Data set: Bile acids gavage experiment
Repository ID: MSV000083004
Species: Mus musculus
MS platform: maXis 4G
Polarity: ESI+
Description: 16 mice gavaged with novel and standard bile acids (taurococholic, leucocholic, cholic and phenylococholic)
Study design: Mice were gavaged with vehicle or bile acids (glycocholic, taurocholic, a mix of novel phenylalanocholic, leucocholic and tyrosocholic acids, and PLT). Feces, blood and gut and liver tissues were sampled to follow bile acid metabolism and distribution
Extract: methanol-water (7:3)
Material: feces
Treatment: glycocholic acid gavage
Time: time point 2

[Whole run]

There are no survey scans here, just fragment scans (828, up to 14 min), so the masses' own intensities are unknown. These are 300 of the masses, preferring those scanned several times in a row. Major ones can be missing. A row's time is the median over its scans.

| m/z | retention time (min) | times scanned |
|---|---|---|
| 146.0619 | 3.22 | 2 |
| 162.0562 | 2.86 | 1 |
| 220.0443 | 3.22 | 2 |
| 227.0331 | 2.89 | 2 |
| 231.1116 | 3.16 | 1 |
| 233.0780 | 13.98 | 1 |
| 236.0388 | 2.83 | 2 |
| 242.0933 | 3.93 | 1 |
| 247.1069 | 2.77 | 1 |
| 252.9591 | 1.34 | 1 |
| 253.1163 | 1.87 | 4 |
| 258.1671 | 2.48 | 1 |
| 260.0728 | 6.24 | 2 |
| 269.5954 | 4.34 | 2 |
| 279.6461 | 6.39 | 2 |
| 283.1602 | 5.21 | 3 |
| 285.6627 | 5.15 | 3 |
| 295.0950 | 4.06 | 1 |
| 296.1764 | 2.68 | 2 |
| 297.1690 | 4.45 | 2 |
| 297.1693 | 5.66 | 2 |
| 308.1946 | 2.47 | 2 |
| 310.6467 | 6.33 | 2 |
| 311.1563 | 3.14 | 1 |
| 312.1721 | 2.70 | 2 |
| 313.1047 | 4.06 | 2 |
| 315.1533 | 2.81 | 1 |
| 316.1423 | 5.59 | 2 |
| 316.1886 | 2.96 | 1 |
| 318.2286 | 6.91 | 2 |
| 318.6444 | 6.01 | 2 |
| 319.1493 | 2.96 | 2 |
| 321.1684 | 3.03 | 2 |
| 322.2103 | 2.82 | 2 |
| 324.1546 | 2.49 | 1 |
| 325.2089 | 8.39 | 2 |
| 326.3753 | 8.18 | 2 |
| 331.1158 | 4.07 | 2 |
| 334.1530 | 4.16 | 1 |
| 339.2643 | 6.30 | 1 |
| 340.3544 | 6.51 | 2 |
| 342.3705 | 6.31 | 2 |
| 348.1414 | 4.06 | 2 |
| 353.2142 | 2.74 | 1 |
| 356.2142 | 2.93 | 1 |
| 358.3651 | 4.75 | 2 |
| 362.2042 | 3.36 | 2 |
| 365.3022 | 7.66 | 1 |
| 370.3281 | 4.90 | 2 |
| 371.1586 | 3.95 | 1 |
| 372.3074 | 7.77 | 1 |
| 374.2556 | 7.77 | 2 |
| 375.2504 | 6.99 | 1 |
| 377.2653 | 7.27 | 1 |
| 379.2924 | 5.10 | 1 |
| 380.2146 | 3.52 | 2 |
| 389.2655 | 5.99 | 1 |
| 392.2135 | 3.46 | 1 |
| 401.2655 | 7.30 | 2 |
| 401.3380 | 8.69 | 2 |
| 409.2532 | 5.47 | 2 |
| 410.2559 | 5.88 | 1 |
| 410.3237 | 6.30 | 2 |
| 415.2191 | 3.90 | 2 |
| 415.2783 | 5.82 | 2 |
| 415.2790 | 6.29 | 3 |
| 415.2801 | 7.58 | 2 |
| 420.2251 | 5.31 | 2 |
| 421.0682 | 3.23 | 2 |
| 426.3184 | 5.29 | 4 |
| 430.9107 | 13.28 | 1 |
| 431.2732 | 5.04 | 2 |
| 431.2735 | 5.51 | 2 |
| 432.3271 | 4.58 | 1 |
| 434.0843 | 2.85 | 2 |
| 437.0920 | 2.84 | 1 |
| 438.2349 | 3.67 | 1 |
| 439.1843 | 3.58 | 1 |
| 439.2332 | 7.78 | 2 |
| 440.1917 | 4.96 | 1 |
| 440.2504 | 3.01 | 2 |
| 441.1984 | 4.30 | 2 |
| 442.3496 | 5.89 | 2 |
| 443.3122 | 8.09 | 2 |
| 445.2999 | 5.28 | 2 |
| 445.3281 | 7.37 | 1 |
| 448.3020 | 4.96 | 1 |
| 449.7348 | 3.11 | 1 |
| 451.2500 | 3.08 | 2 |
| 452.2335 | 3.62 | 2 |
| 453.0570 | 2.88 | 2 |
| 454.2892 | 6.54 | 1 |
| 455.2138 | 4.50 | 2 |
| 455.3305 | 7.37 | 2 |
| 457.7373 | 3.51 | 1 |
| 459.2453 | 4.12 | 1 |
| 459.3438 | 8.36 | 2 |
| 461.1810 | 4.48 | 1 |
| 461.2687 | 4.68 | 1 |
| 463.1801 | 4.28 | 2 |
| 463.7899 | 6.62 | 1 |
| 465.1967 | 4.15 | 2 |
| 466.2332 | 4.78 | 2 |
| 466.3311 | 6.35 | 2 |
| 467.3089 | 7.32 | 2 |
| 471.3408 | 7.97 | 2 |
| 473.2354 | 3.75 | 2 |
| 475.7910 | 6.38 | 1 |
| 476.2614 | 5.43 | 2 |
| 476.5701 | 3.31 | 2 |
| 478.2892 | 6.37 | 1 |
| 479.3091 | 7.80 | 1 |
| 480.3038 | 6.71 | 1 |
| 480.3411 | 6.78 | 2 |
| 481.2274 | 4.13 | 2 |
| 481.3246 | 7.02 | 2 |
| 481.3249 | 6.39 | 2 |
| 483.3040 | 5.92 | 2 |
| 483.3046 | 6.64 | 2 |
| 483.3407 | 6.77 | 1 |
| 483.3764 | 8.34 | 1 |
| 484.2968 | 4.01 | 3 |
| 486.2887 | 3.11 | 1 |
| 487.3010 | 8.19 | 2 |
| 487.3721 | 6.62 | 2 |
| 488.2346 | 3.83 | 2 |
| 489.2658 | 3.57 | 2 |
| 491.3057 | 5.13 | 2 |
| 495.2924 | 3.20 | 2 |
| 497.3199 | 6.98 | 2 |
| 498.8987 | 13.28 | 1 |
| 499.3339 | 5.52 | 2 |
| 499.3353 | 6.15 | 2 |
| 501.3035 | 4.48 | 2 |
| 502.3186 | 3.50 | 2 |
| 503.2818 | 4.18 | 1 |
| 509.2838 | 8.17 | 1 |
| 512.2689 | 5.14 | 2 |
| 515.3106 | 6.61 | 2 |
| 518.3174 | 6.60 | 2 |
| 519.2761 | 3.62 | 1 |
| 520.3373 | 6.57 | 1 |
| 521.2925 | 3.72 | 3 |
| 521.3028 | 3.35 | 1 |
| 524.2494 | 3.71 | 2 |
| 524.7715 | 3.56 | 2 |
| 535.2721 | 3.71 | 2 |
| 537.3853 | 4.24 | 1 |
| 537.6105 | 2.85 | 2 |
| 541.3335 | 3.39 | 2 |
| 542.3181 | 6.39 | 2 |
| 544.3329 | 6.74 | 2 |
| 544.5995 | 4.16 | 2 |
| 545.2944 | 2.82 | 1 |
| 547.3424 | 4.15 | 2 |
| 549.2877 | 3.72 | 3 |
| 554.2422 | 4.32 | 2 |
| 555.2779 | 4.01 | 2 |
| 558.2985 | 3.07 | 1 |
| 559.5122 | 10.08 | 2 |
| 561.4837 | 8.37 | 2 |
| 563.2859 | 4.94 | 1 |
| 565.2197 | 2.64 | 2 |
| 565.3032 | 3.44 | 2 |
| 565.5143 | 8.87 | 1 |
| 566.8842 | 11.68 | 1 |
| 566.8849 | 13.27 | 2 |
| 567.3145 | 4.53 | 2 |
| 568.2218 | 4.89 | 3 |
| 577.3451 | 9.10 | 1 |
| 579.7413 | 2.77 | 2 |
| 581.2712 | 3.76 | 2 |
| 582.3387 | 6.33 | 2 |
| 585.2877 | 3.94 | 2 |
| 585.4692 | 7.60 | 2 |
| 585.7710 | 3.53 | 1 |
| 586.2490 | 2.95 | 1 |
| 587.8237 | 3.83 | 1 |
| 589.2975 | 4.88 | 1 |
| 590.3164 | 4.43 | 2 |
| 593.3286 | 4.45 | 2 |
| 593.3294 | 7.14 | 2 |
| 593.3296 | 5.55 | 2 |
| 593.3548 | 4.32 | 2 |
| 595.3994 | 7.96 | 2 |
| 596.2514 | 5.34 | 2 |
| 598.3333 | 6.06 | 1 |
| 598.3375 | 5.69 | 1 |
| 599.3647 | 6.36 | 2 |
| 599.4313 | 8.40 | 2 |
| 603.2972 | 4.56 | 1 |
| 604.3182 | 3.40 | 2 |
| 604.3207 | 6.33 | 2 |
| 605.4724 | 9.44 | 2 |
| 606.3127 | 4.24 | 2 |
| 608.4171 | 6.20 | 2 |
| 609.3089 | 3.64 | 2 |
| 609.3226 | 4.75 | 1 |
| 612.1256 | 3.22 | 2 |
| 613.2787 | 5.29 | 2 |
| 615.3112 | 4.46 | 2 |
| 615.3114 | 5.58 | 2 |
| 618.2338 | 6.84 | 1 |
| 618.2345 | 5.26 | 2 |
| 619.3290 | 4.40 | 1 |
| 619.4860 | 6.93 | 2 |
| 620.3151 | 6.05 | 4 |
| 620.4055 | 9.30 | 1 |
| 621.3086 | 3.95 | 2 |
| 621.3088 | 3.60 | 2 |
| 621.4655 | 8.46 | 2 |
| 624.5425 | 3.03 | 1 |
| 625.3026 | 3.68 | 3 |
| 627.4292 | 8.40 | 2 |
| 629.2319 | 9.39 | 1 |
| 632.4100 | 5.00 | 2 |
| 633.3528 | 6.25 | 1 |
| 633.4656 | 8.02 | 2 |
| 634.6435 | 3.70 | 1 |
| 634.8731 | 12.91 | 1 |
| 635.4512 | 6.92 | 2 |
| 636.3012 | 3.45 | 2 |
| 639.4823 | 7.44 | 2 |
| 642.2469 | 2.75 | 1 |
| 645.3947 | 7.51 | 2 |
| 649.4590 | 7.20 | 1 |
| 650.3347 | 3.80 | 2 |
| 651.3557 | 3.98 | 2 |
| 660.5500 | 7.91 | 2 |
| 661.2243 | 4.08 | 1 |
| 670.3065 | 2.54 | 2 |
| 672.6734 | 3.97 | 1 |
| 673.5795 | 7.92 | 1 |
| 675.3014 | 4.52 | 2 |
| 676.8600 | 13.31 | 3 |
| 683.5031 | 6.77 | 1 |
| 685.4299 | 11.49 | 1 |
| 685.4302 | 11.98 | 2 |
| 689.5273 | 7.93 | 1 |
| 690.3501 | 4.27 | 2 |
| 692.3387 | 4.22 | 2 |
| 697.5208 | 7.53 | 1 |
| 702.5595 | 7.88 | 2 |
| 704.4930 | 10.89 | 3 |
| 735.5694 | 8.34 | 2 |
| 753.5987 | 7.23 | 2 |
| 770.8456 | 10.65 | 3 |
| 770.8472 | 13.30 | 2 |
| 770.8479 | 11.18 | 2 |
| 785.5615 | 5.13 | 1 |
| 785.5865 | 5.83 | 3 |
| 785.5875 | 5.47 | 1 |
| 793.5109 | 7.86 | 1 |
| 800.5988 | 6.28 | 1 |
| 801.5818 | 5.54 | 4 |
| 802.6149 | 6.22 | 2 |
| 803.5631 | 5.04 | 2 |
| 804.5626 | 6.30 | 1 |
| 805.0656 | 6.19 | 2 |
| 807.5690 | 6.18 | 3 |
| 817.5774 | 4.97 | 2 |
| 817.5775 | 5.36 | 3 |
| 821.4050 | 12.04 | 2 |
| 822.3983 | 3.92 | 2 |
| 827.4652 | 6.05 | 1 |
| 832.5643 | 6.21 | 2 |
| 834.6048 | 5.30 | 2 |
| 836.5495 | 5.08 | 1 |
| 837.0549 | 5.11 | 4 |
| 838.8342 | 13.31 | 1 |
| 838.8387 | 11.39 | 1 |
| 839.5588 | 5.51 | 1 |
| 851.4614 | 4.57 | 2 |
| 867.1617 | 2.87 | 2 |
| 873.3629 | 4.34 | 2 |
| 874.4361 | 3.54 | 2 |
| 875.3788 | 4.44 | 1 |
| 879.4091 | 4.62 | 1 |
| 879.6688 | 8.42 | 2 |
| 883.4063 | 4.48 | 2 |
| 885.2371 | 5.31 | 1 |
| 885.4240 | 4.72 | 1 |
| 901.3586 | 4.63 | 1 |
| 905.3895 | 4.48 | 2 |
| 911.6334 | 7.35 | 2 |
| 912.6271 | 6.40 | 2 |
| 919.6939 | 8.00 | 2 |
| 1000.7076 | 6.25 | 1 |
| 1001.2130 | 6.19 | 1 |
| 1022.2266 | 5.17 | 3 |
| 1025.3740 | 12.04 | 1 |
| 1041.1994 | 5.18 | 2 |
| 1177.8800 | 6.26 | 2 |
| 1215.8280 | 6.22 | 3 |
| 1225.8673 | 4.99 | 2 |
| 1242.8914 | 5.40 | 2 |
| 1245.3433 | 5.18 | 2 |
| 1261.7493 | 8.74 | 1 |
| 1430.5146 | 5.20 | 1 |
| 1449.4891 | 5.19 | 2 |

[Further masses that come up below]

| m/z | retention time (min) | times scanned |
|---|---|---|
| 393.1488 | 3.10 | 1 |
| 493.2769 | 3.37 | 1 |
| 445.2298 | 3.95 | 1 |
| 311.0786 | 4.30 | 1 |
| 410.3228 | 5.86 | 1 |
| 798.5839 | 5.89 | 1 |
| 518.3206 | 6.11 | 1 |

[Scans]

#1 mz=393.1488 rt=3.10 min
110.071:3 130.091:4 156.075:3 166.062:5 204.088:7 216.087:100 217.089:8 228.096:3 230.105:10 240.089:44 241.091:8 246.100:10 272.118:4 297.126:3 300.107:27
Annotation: [M+H]+ of C16H20N6O6; best candidate, uncertain: COC(=O)NC(C(=O)OC)C(O)Cc1c(C)nc2n(C)c3nc[nH]c3c(=O)n12. Estimated probability 0.62.
Peak formulas, by exact mass:
230.105 = C11H12N5O+
246.100 = C11H12N5O2+
300.107 = C11H16N4O6+•
Chance of each structure for C16H20N6O6 [M+H]+:
62% COC(=O)NC(C(=O)OC)C(O)Cc1c(C)nc2n(C)c3nc[nH]c3c(=O)n12
3% COC(=O)NC(CC(O)c1c(C)nc2n(C)c3nc[nH]c3c(=O)n12)C(=O)OC (in silico)
35% not listed

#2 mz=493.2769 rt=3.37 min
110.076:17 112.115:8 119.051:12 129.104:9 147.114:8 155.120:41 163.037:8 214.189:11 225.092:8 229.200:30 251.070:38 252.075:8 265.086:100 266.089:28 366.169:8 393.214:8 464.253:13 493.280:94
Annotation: Tentatively O=C1C2c3cc(ccc3OC2c2ccc(O)cc2)C2CC(O)=NCCCN1CCCCNCCCN2 or a related isomer (C28H36N4O4, [M+H]+). This scan alone may not settle the call. Estimated probability 0.51.
Peak formulas, by exact mass:
119.051 = C8H7O+
147.114 = C6H15N2O2+
225.092 = C15H13O2+
251.070 = C16H11O3+
265.086 = C17H13O3+
366.169 = C22H24NO4+
464.253 = C27H34N3O4+
493.280 = precursor
Chance of each structure for C28H36N4O4 [M+H]+:
31% O=C1C2c3cc(ccc3OC2c2ccc(O)cc2)C2CC(O)=NCCCN1CCCCNCCCN2
11% O=C1CC2NCCCNCCCCN(CCCN1)C(=O)C=Cc1ccc(O)c(c1)Oc1ccc2cc1
10% O=C1CC2NCCCNCCCCN(CCCN1)C(=O)C1c3c(cccc32)OC1c1ccc(O)cc1
5% O=C1CC2NCCCCNCCCN(CCCN1)C(=O)C1c3cc2ccc3OC1c1ccc(O)cc1
43% not listed

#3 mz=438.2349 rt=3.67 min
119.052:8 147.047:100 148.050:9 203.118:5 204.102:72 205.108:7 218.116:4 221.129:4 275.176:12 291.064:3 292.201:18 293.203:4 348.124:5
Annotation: Likely Dicoumaroyl Spermidine, O=C(C=Cc1ccc(O)cc1)NCCCCNCCCNC(=O)C=Cc1ccc(O)cc1 (C25H31N3O4, [M+H]+). Estimated probability 0.77.
Peak formulas, by exact mass:
203.118 = C12H15N2O+
204.102 = C12H14NO2+
275.176 = C16H23N2O2+
292.201 = C16H26N3O2+
Chance of each structure for C25H31N3O4 [M+H]+:
77% Dicoumaroyl Spermidine, O=C(C=Cc1ccc(O)cc1)NCCCCNCCCNC(=O)C=Cc1ccc(O)cc1
7% O=C1CC(c2ccc(O)cc2)NCCCN(C(=O)C=Cc2ccc(O)cc2)CCCCN1
16% not listed

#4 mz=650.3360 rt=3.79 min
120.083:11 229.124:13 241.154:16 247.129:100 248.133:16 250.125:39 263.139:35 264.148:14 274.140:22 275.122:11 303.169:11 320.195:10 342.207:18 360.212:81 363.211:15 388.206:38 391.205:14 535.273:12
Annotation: Ion C31H48N5O10+, likely [M+H]+ of C31H47N5O10; structure open. Estimated probability 0.78.
Peak formulas, by exact mass:
229.124 = C15H17O2+
241.154 = C12H21N2O3+
247.129 = C10H19N2O5+
250.125 = C17H16NO+
263.139 = C14H19N2O3+
264.148 = C17H18N3+
274.140 = C11H20N3O5+
275.122 = C6H19N4O8+
342.207 = C21H28NO3+
535.273 = C26H39N4O8+

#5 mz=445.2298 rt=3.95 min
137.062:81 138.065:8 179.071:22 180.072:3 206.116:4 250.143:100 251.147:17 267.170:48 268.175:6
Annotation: [M+H]+ of C24H32N2O6; best candidate, uncertain: JBIR-94, COc1cc(CCC(=O)NCCCCNC(=O)CCc2ccc(O)c(OC)c2)ccc1O. Estimated probability 0.67.
Peak formulas, by exact mass:
179.071 = C10H11O3+
206.116 = C12H16NO2+
250.143 = C14H20NO3+
267.170 = C14H23N2O3+
Chance of each structure for C24H32N2O6 [M+H]+:
67% JBIR-94, COc1cc(CCC(=O)NCCCCNC(=O)CCc2ccc(O)c(OC)c2)ccc1O
33% not listed

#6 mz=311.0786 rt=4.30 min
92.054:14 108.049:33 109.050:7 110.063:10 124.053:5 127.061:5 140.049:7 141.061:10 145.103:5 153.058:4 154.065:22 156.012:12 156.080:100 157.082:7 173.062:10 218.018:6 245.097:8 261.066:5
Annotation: Likely Sulfadimethoxine, COc1cc(NS(=O)(=O)c2ccc(N)cc2)nc(OC)n1 (C12H14N4O4S, [M+H]+). Estimated probability 0.73. Class: Benzene and substituted derivatives.
Peak formulas, by exact mass:
92.054 = C3H10NS+
108.049 = C3H10NOS+
127.061 = C4H7N4O+
156.012 = C6H6NO2S+
156.080 = C11H10N+
261.066 = C8H13N4O4S+
Chance of each structure for C12H14N4O4S [M+H]+:
73% Sulfadimethoxine, COc1cc(NS(=O)(=O)c2ccc(N)cc2)nc(OC)n1
8% Sulfadoxine, COc1ncnc(NS(=O)(=O)c2ccc(N)cc2)c1OC
7% sulphamoprine, COc1cc(OC)nc(NS(=O)(=O)c2ccc(N)cc2)n1
12% not listed

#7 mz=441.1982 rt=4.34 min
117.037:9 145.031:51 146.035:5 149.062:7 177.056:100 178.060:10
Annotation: Likely Diferuloyl putrescine, COc1cc(C=CC(=O)NCCCCNC(=O)C=Cc2ccc(O)c(OC)c2)ccc1O (C24H28N2O6, [M+H]+). Estimated probability 0.84. Class: Cinnamic acids and derivatives.
Peak formulas, by exact mass:
177.056 = C10H9O3+ feruloyl acylium
Chance of each structure for C24H28N2O6 [M+H]+:
84% Diferuloyl putrescine, COc1cc(C=CC(=O)NCCCCNC(=O)C=Cc2ccc(O)c(OC)c2)ccc1O
16% not listed

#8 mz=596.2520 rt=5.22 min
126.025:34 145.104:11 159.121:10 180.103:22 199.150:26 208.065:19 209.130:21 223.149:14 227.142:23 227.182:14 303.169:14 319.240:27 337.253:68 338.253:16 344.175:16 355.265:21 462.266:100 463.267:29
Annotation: Tentatively 3-Sulfocholyltaurine, CC(CCC(=O)NCCS(=O)(=O)O)C1CCC2C3C(O)CC4CC(OS(=O)(=O)O)CCC4(C)C3CC(O)C12C or a related isomer (C26H45NO10S2, [M+H]+). Estimated probability 0.52. Class: Steroids and steroid derivatives.
Peak formulas, by exact mass:
145.104 = C8H17S+
159.121 = C9H19S+
180.103 = C10H14NO2+
199.150 = C12H23S+
208.065 = C7H14NO4S+
223.149 = C17H19+
227.142 = C16H19O+
227.182 = C14H27S+
337.253 = C24H33O+
344.175 = C13H30NO7S+
Chance of each structure for C26H45NO10S2 [M+H]+:
40% 3-Sulfocholyltaurine, CC(CCC(=O)NCCS(=O)(=O)O)C1CCC2C3C(O)CC4CC(OS(=O)(=O)O)CCC4(C)C3CC(O)C12C
13% CC(CCC(=O)NCCS(=O)(=O)O)C1CCC2C3C(OS(=O)(=O)O)CC4CC(O)CCC4(C)C3CC(O)C12C
6% CC(CCC(=O)NCCS(=O)(=O)O)C1CCC2C3C(OS(=O)(=O)O)C(O)C4CC(O)CCC4(C)C3CCC12C
41% not listed

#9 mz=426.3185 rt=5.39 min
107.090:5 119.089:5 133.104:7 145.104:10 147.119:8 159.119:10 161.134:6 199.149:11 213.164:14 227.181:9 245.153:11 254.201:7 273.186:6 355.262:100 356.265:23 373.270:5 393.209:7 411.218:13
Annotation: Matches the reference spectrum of cholic acid. Formula C24H40O5, ion [M+NH4]+, structure C1CC(C(C)CCC(=O)O)C2(C)C(O)CC3C(C(O)CC4CC(O)CCC43C)C12. Compound class: Steroids and steroid derivatives.
Peak formulas, by exact mass:
199.149 = C15H19+
213.164 = C16H21+
227.181 = C17H23+
355.262 = C24H35O2+

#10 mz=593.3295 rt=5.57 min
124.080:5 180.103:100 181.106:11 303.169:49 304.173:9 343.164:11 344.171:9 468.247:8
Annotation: [M+H]+ of C33H44N4O6; best candidate, uncertain: Urobilinogen, CCC1=C(C)C(Cc2[nH]c(Cc3[nH]c(CC4NC(=O)C(C)=C4CC)c(C)c3CCC(=O)O)c(CCC(=O)O)c2C)NC1=O. Estimated probability 0.69. Class: Tetrapyrroles and derivatives.
Peak formulas, by exact mass:
180.103 = C10H14NO2+
468.247 = C26H34N3O5+
Chance of each structure for C33H44N4O6 [M+H]+:
69% Urobilinogen, CCC1=C(C)C(Cc2[nH]c(Cc3[nH]c(CC4NC(=O)C(C)=C4CC)c(C)c3CCC(=O)O)c(CCC(=O)O)c2C)NC1=O
6% CCC1=C(C)C(Cc2[nH]c(Cc3[nH]c(CC4NC(=O)C(CC)=C4C)c(C)c3CCC(=O)O)c(CCC(=O)O)c2C)NC1=O
25% not listed

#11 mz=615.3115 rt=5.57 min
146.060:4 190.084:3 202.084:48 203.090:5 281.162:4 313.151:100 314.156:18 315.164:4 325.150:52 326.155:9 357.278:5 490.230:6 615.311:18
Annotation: Comes out with scan 10, and together they fit one molecule, C33H44N4O6, as [M+H]+ there and [M+Na]+ here. Likely Urobilinogen, CCC1=C(C)C(Cc2[nH]c(Cc3[nH]c(CC4NC(=O)C(C)=C4CC)c(C)c3CCC(=O)O)c(CCC(=O)O)c2C)NC1=O (C33H44N4O6, [M+Na]+). Estimated probability 0.72.
Peak formulas, by exact mass:
146.060 = C9H8NO+
202.084 = C10H13NNaO2+
490.230 = C26H33N3NaO5+
615.311 = precursor
Chance of each structure for C33H44N4O6 [M+Na]+:
72% Urobilinogen, CCC1=C(C)C(Cc2[nH]c(Cc3[nH]c(CC4NC(=O)C(C)=C4CC)c(C)c3CCC(=O)O)c(CCC(=O)O)c2C)NC1=O
8% CCC1=C(C)C(Cc2[nH]c(Cc3[nH]c(CC4NC(=O)C(CC)=C4C)c(C)c3CCC(=O)O)c(CCC(=O)O)c2C)NC1=O
20% not listed

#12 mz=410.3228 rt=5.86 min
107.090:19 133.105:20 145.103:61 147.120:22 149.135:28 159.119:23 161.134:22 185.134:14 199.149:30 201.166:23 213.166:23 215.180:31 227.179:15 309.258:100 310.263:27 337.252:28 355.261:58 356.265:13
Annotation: Tentatively Deoxycholic acid, CC(CCC(=O)O)C1CCC2C3CCC4CC(O)CCC4(C)C3CC(O)C12C or a related isomer (C24H40O4, [M+NH4]+). Some main peaks are unassigned, so the spectrum may be mixed.

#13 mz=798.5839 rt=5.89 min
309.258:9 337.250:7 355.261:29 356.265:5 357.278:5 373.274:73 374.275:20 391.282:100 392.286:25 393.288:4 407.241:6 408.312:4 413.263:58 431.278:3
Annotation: Likely 12-Ketolithocholic acid, CC(CCC(=O)O)C1CCC2C3CCC4CC(O)CCC4(C)C3CC(=O)C12C or a close isomer (C24H38O4, [2M+NH4]+). Estimated probability 0.78. Class: Steroids and steroid derivatives. Another ion of the same compound would help confirm this.
Peak formulas, by exact mass:
309.258 = C23H33+
355.261 = C24H35O2+
357.278 = C24H37O2+
373.274 = C24H37O3+
391.282 = C24H39O4+
407.241 = C23H35O6+
408.312 = C24H42NO4+

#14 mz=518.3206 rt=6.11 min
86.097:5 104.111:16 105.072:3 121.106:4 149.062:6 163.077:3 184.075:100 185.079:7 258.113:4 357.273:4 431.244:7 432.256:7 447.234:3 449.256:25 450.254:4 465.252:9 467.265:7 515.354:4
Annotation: Tentatively the lipid LPC 18:3 (C26H48NO7P, [M+H]+). Estimated probability 0.58.
Peak formulas, by exact mass:
86.097 = C5H12N+

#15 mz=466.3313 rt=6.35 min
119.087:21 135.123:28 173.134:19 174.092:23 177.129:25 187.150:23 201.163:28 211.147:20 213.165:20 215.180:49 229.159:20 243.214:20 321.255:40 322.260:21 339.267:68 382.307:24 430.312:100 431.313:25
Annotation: [M+H]+ of C27H47NO3S; best candidate, uncertain: CSCCNC(=O)CCC(C)C1CCC2C3CCC4CC(O)CCC4(C)C3CC(O)C12C. Estimated probability 0.53. Class: Steroids and steroid derivatives.
Peak formulas, by exact mass:
173.134 = C13H17+
174.092 = C11H12NO+
187.150 = C14H19+
201.163 = C15H21+
211.147 = C16H19+
213.165 = C16H21+
215.180 = C16H23+
229.159 = C16H21O+
243.214 = C15H31S+
339.267 = C24H35O+
430.312 = C27H44NOS+
Chance of each structure for C27H47NO3S [M+H]+:
53% CSCCNC(=O)CCC(C)C1CCC2C3CCC4CC(O)CCC4(C)C3CC(O)C12C
6% CSCCNC(=O)CCC(C)C1CCC2C3C(O)CC4CC(O)CCC4(C)C3CCC12C
41% not listed

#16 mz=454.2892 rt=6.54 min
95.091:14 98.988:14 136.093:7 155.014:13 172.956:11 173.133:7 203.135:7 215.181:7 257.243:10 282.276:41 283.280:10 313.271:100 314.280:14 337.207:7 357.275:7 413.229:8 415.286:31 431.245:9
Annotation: Fragments are those of a lysophosphatidylethanolamine. Mass fits LPE 16:0, C21H44NO7P, as [M+H]+. Branching and the place of the chain on the backbone are not determined.
Peak formulas, by exact mass:
173.133 = C13H17+
215.181 = C16H23+

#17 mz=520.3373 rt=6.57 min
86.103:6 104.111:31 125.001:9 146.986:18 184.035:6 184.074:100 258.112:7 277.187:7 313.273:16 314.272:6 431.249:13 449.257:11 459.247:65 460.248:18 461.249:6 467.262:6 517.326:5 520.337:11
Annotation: Tentatively the lipid LPC 18:2 (C26H50NO7P, [M+H]+). Estimated probability 0.54.
Peak formulas, by exact mass:
184.074 = C5H15NO4P+
313.273 = C19H37O3+
520.337 = precursor

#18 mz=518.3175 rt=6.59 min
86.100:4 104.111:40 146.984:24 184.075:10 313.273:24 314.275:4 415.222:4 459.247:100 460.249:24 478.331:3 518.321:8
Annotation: Lipid LPC 16:0 (C24H50NO7P, [M+Na]+); chains and positions are not fixed. Estimated probability 0.96.
Peak formulas, by exact mass:
146.984 = C4H4O4P+
313.273 = C19H37O3+
415.222 = C19H37NaO6P+
459.247 = C21H41NaO7P+
518.321 = precursor

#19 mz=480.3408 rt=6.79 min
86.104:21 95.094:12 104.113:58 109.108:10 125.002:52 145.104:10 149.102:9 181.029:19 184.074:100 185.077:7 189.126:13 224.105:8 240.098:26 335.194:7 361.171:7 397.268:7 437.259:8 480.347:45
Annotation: Tentatively the lipid LPC O-16:1 (C24H50NO6P, [M+H]+).

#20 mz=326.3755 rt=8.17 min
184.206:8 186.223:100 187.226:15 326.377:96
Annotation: Didecyl-dimethylammonium, CCCCCCCCCC[N+](C)(C)CCCCCCCCCC or a close isomer (C22H48N, [M]+). Estimated probability 0.96. Class: Organonitrogen compounds.
Peak formulas, by exact mass:
184.206 = C12H26N+
186.223 = C12H28N+
326.377 = precursor

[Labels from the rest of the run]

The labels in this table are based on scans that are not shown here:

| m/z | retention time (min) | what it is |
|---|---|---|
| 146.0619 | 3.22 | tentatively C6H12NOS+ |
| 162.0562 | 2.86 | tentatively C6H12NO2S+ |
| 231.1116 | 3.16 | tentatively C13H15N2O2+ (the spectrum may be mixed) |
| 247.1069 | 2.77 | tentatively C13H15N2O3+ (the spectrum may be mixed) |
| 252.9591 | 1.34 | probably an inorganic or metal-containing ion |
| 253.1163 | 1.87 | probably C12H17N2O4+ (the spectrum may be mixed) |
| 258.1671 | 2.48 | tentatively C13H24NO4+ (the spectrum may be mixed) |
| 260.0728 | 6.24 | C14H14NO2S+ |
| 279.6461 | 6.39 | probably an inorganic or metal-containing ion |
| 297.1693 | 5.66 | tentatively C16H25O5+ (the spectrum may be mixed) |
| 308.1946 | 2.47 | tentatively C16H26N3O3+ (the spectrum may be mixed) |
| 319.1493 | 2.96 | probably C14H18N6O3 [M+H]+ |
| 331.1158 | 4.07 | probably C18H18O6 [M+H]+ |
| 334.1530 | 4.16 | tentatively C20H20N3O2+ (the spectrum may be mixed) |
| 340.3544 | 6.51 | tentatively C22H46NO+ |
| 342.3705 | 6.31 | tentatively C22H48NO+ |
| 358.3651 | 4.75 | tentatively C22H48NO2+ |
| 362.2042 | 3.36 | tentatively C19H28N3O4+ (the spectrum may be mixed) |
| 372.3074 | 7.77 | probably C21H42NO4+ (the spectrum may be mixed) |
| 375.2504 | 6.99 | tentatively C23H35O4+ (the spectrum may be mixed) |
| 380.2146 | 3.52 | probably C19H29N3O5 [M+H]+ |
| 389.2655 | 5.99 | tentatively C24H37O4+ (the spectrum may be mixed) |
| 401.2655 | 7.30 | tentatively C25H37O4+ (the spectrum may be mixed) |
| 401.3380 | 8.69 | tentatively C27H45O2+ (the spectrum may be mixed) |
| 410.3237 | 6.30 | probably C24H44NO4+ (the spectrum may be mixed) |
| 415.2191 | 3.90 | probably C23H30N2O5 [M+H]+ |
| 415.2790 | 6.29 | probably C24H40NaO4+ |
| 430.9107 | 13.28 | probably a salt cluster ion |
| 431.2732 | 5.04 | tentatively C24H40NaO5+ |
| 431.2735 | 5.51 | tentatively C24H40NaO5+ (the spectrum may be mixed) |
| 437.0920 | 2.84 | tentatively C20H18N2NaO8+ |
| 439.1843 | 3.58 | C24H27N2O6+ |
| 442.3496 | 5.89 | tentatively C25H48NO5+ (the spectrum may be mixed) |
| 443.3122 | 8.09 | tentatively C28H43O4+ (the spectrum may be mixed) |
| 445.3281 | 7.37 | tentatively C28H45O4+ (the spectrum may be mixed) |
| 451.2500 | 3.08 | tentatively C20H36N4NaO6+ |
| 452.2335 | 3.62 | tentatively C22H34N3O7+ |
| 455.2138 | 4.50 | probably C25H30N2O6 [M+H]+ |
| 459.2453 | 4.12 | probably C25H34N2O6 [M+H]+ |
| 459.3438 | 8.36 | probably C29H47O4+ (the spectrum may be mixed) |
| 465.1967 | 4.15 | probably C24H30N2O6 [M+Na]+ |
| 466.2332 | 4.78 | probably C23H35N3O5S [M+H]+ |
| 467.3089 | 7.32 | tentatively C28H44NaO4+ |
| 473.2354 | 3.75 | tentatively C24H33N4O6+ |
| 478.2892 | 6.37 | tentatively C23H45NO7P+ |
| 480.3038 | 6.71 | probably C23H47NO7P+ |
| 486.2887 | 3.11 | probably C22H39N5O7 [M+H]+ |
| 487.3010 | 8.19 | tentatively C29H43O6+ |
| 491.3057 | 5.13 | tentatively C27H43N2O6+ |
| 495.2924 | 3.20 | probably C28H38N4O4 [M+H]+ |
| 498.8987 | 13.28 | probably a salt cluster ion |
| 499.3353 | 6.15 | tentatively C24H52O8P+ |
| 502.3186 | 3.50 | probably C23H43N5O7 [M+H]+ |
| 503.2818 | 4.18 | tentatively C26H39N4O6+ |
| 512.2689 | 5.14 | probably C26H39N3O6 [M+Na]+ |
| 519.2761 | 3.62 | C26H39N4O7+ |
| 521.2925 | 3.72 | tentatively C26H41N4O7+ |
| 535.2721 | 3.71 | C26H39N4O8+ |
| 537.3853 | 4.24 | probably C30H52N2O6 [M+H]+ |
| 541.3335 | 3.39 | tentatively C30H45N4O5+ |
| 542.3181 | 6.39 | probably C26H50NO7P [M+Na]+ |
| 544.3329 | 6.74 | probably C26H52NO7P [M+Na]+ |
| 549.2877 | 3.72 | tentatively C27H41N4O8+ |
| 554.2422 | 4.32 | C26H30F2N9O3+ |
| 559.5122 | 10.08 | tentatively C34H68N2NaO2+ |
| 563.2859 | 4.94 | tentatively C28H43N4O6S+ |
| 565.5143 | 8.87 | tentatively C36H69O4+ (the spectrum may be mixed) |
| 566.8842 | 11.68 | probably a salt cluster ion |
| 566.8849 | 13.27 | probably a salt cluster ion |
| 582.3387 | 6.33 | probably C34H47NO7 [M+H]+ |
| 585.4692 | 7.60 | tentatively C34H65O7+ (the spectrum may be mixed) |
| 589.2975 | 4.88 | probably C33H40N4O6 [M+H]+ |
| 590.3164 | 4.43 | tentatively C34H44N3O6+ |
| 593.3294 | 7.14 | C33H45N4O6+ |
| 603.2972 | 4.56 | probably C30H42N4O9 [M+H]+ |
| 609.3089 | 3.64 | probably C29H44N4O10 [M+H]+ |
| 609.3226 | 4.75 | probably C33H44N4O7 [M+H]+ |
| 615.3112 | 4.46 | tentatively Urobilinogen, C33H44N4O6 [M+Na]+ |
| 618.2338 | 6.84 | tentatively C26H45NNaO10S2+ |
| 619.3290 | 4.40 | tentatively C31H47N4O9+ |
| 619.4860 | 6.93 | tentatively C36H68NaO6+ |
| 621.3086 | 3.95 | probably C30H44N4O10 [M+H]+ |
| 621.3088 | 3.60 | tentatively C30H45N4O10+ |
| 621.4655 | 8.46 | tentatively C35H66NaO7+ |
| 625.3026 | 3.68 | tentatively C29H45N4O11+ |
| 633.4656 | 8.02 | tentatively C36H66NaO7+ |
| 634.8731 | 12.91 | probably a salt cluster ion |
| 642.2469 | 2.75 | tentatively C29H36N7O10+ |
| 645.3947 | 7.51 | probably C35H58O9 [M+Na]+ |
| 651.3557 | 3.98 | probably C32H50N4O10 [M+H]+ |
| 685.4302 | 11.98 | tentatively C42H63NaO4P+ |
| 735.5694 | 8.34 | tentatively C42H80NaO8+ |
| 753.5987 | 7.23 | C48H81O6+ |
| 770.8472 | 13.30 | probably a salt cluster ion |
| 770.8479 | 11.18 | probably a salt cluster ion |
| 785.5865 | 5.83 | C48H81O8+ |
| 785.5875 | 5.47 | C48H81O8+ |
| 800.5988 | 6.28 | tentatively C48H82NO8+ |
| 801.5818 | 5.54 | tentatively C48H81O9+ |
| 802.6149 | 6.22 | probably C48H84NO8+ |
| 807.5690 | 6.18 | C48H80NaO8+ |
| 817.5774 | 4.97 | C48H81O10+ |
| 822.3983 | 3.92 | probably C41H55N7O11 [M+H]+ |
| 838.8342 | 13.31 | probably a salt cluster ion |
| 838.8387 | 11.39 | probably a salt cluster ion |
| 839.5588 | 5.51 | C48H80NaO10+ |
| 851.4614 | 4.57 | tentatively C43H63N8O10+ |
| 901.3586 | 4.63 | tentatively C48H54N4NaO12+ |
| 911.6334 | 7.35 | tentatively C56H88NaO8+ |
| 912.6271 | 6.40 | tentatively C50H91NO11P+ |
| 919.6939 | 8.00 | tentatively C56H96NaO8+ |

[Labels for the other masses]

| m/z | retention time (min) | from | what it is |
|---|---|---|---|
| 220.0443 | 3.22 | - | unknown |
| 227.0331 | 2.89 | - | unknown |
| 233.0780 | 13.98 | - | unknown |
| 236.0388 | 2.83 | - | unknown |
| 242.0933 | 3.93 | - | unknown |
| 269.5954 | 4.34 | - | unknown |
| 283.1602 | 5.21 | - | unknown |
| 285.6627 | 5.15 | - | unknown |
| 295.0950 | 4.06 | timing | probably [M+H-2H2O]+ of the molecule that gives 331.1158 (C18H18O6) |
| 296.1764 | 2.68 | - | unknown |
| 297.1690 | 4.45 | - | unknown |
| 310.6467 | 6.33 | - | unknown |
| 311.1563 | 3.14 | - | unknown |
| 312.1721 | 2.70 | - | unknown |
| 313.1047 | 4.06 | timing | probably [M+H-H2O]+ of the molecule that gives 331.1158 (C18H18O6) |
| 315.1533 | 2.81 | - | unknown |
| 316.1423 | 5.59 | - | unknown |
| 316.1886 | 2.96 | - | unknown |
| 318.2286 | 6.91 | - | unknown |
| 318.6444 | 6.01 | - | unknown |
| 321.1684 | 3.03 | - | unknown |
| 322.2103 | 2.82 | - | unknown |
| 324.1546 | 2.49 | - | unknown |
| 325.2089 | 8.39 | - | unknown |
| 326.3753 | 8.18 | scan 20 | Didecyl-dimethylammonium or an isomer, C22H48N [M]+, usually a lab contaminant |
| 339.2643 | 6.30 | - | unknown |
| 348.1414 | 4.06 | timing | probably [M+NH4]+ of the molecule that gives 331.1158 (C18H18O6) |
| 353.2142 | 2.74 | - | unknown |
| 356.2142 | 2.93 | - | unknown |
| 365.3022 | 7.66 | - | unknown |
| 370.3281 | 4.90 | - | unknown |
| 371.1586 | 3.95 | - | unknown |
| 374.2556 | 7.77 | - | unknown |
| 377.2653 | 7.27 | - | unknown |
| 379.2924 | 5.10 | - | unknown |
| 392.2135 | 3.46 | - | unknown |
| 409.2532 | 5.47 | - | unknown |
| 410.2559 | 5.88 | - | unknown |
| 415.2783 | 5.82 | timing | probably [M+Na]+ of the molecule that gives 410.3228 (tentatively Deoxycholic acid or an isomer) |
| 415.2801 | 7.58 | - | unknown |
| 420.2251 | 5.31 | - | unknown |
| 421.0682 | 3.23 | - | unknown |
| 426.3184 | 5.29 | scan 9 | putatively cholic acid, C24H40O5 [M+NH4]+ |
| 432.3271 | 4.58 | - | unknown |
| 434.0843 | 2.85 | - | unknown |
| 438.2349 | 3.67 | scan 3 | likely Dicoumaroyl Spermidine, C25H31N3O4 [M+H]+ |
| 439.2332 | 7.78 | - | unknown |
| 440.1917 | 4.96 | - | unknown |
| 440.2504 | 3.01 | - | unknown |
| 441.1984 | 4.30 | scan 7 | likely Diferuloyl putrescine, C24H28N2O6 [M+H]+ |
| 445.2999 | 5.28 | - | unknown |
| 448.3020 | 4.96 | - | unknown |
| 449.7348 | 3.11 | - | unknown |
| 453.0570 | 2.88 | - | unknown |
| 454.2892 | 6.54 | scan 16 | LPE 16:0, C21H44NO7P [M+H]+ |
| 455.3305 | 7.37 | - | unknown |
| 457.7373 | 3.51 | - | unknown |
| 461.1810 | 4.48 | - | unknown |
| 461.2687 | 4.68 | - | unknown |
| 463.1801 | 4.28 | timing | probably [M+Na]+ of the molecule that gives 441.1984 (likely Diferuloyl putrescine) |
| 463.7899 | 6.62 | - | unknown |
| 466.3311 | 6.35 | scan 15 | tentatively CSCCNC(=O)CCC(C)C1CCC2C3CCC4CC(O)CCC4(C)C3CC(O)C12C, C27H47NO3S [M+H]+ |
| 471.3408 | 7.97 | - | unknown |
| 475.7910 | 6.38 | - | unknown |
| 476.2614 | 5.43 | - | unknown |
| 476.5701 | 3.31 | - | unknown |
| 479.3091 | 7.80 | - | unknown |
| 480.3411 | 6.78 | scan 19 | tentatively LPC O-16:1, C24H50NO6P [M+H]+ |
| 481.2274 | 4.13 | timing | probably [M+Na]+ of the molecule that gives 459.2453 (C25H34N2O6) |
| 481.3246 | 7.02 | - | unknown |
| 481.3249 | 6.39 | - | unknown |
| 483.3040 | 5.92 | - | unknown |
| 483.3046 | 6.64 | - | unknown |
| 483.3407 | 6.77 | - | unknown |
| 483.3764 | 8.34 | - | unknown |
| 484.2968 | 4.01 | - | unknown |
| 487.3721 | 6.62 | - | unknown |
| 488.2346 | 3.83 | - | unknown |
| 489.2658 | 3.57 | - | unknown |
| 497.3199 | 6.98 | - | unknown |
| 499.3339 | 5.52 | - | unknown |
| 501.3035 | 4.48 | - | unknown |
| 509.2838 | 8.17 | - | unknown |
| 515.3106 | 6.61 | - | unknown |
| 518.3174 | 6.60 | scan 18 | LPC 16:0, C24H50NO7P [M+Na]+ |
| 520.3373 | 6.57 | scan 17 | tentatively LPC 18:2, C26H50NO7P [M+H]+ |
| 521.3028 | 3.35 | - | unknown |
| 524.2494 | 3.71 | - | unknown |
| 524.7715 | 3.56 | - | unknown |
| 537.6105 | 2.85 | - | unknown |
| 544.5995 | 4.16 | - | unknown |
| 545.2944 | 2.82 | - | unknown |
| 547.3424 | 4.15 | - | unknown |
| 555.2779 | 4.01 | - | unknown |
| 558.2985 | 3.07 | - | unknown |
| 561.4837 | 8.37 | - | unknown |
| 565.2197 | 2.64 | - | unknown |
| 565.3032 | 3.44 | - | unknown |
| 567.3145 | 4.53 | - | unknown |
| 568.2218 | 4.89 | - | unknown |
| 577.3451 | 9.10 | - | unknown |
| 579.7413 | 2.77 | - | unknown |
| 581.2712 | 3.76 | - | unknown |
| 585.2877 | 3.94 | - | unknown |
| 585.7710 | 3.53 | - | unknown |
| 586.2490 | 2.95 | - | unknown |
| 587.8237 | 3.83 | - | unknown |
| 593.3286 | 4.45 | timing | probably [M+H]+ of the molecule that gives 615.3112 (tentatively Urobilinogen) |
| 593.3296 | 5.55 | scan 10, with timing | probably [M+H]+ of the molecule that gives 615.3114 (likely Urobilinogen) |
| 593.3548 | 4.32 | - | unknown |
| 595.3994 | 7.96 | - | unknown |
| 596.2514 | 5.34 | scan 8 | tentatively 3-Sulfocholyltaurine or an isomer, C26H45NO10S2 [M+H]+ |
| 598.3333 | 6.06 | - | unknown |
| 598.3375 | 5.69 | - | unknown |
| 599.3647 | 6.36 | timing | probably [M+NH4]+ of the molecule that gives 582.3387 (C34H47NO7) |
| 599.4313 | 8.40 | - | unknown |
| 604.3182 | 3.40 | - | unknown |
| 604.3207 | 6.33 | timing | probably [M+Na]+ of the molecule that gives 582.3387 (C34H47NO7) |
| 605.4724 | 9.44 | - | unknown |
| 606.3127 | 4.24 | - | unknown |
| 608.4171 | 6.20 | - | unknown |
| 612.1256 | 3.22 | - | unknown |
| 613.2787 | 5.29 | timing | probably [M+NH4]+ of the molecule that gives 596.2514 (tentatively 3-Sulfocholyltaurine or an isomer) |
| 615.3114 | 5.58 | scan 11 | likely Urobilinogen, C33H44N4O6 [M+Na]+ |
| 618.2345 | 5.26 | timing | probably [M+Na]+ of the molecule that gives 596.2514 (tentatively 3-Sulfocholyltaurine or an isomer) |
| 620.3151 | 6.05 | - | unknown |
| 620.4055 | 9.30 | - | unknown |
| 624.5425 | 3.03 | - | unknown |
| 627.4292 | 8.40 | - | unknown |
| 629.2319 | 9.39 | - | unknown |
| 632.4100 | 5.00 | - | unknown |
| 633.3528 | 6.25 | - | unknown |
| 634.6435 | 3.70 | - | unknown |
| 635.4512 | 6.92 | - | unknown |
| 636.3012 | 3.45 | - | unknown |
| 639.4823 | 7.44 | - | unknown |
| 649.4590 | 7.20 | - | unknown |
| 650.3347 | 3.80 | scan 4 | probably C31H47N5O10 [M+H]+ |
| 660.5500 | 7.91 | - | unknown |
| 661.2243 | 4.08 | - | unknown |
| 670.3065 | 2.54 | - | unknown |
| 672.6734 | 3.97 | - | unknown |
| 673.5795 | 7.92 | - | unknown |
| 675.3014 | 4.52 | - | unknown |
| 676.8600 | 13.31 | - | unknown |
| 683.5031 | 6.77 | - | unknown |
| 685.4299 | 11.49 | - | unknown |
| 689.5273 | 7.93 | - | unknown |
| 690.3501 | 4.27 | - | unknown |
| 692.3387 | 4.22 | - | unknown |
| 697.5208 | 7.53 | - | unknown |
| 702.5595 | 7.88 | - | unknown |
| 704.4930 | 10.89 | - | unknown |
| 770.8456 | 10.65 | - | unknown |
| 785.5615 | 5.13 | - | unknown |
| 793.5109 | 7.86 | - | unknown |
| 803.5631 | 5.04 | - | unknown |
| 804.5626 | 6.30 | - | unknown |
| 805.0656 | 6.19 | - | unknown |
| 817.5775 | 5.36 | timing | probably [2M+H]+ of the molecule that gives 426.3184 (putatively cholic acid) |
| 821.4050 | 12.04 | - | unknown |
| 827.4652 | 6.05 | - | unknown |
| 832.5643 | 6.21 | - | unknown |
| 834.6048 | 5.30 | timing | probably [2M+NH4]+ of the molecule that gives 426.3184 (putatively cholic acid) |
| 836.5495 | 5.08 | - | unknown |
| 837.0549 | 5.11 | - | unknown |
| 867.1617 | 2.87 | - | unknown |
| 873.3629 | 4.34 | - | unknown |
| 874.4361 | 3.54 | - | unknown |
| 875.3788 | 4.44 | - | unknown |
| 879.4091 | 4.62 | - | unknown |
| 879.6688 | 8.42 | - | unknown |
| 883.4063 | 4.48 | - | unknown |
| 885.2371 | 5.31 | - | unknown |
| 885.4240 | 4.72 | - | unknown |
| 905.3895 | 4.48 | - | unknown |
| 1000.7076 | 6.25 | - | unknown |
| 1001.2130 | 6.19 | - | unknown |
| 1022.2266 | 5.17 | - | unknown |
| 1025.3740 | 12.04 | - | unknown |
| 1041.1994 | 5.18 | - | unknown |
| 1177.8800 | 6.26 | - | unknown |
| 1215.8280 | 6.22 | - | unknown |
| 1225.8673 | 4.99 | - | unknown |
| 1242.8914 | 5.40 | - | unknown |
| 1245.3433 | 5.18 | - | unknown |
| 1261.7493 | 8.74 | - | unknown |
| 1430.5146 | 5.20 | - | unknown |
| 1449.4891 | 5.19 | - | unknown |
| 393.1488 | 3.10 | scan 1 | tentatively COC(=O)NC(C(=O)OC)C(O)Cc1c(C)nc2n(C)c3nc[nH]c3c(=O)n12, C16H20N6O6 [M+H]+ |
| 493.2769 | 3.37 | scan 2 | tentatively O=C1C2c3cc(ccc3OC2c2ccc(O)cc2)C2CC(O)=NCCCN1CCCCNCCCN2 or an isomer, C28H36N4O4 [M+H]+ |
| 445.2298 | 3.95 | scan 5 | tentatively JBIR-94, C24H32N2O6 [M+H]+ |
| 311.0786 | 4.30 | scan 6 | likely Sulfadimethoxine, C12H14N4O4S [M+H]+, often an added standard |
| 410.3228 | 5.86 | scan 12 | tentatively Deoxycholic acid or an isomer, C24H40O4 [M+NH4]+ (the spectrum may be mixed) |
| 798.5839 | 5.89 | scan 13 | likely 12-Ketolithocholic acid or an isomer, C24H38O4 [2M+NH4]+ |
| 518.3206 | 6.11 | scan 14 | tentatively LPC 18:3, C26H48NO7P [M+H]+ |

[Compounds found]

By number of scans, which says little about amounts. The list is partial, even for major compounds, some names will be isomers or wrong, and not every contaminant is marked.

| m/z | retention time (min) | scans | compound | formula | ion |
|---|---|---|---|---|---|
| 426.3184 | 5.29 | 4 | putatively cholic acid | C24H40O5 | [M+NH4]+ |
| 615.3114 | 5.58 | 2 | likely Urobilinogen | C33H44N4O6 | [M+Na]+ |
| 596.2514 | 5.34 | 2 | tentatively 3-Sulfocholyltaurine or an isomer | C26H45NO10S2 | [M+H]+ |
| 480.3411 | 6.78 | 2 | tentatively LPC O-16:1 | C24H50NO6P | [M+H]+ |
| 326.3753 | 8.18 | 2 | Didecyl-dimethylammonium or an isomer, usually a lab contaminant | C22H48N | [M]+ |
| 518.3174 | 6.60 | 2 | LPC 16:0 | C24H50NO7P | [M+Na]+ |
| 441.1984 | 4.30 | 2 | likely Diferuloyl putrescine | C24H28N2O6 | [M+H]+ |
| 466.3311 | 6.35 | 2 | tentatively CSCCNC(=O)CCC(C)C1CCC2C3CCC4CC(O)CCC4(C)C3CC(O)C12C | C27H47NO3S | [M+H]+ |
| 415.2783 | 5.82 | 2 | tentatively Deoxycholic acid or an isomer (the spectrum may be mixed) | C24H40O4 | probably [M+Na]+ |
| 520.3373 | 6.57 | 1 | tentatively LPC 18:2 | C26H50NO7P | [M+H]+ |
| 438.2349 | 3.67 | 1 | likely Dicoumaroyl Spermidine | C25H31N3O4 | [M+H]+ |
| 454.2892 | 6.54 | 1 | LPE 16:0 | C21H44NO7P | [M+H]+ |
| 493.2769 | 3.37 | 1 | tentatively O=C1C2c3cc(ccc3OC2c2ccc(O)cc2)C2CC(O)=NCCCN1CCCCNCCCN2 or an isomer | C28H36N4O4 | [M+H]+ |
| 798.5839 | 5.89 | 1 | likely 12-Ketolithocholic acid or an isomer | C24H38O4 | [2M+NH4]+ |
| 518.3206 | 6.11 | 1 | tentatively LPC 18:3 | C26H48NO7P | [M+H]+ |
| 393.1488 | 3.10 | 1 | tentatively COC(=O)NC(C(=O)OC)C(O)Cc1c(C)nc2n(C)c3nc[nH]c3c(=O)n12 | C16H20N6O6 | [M+H]+ |
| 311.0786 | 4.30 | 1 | likely Sulfadimethoxine, often an added standard | C12H14N4O4S | [M+H]+ |
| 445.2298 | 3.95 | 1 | tentatively JBIR-94 | C24H32N2O6 | [M+H]+ |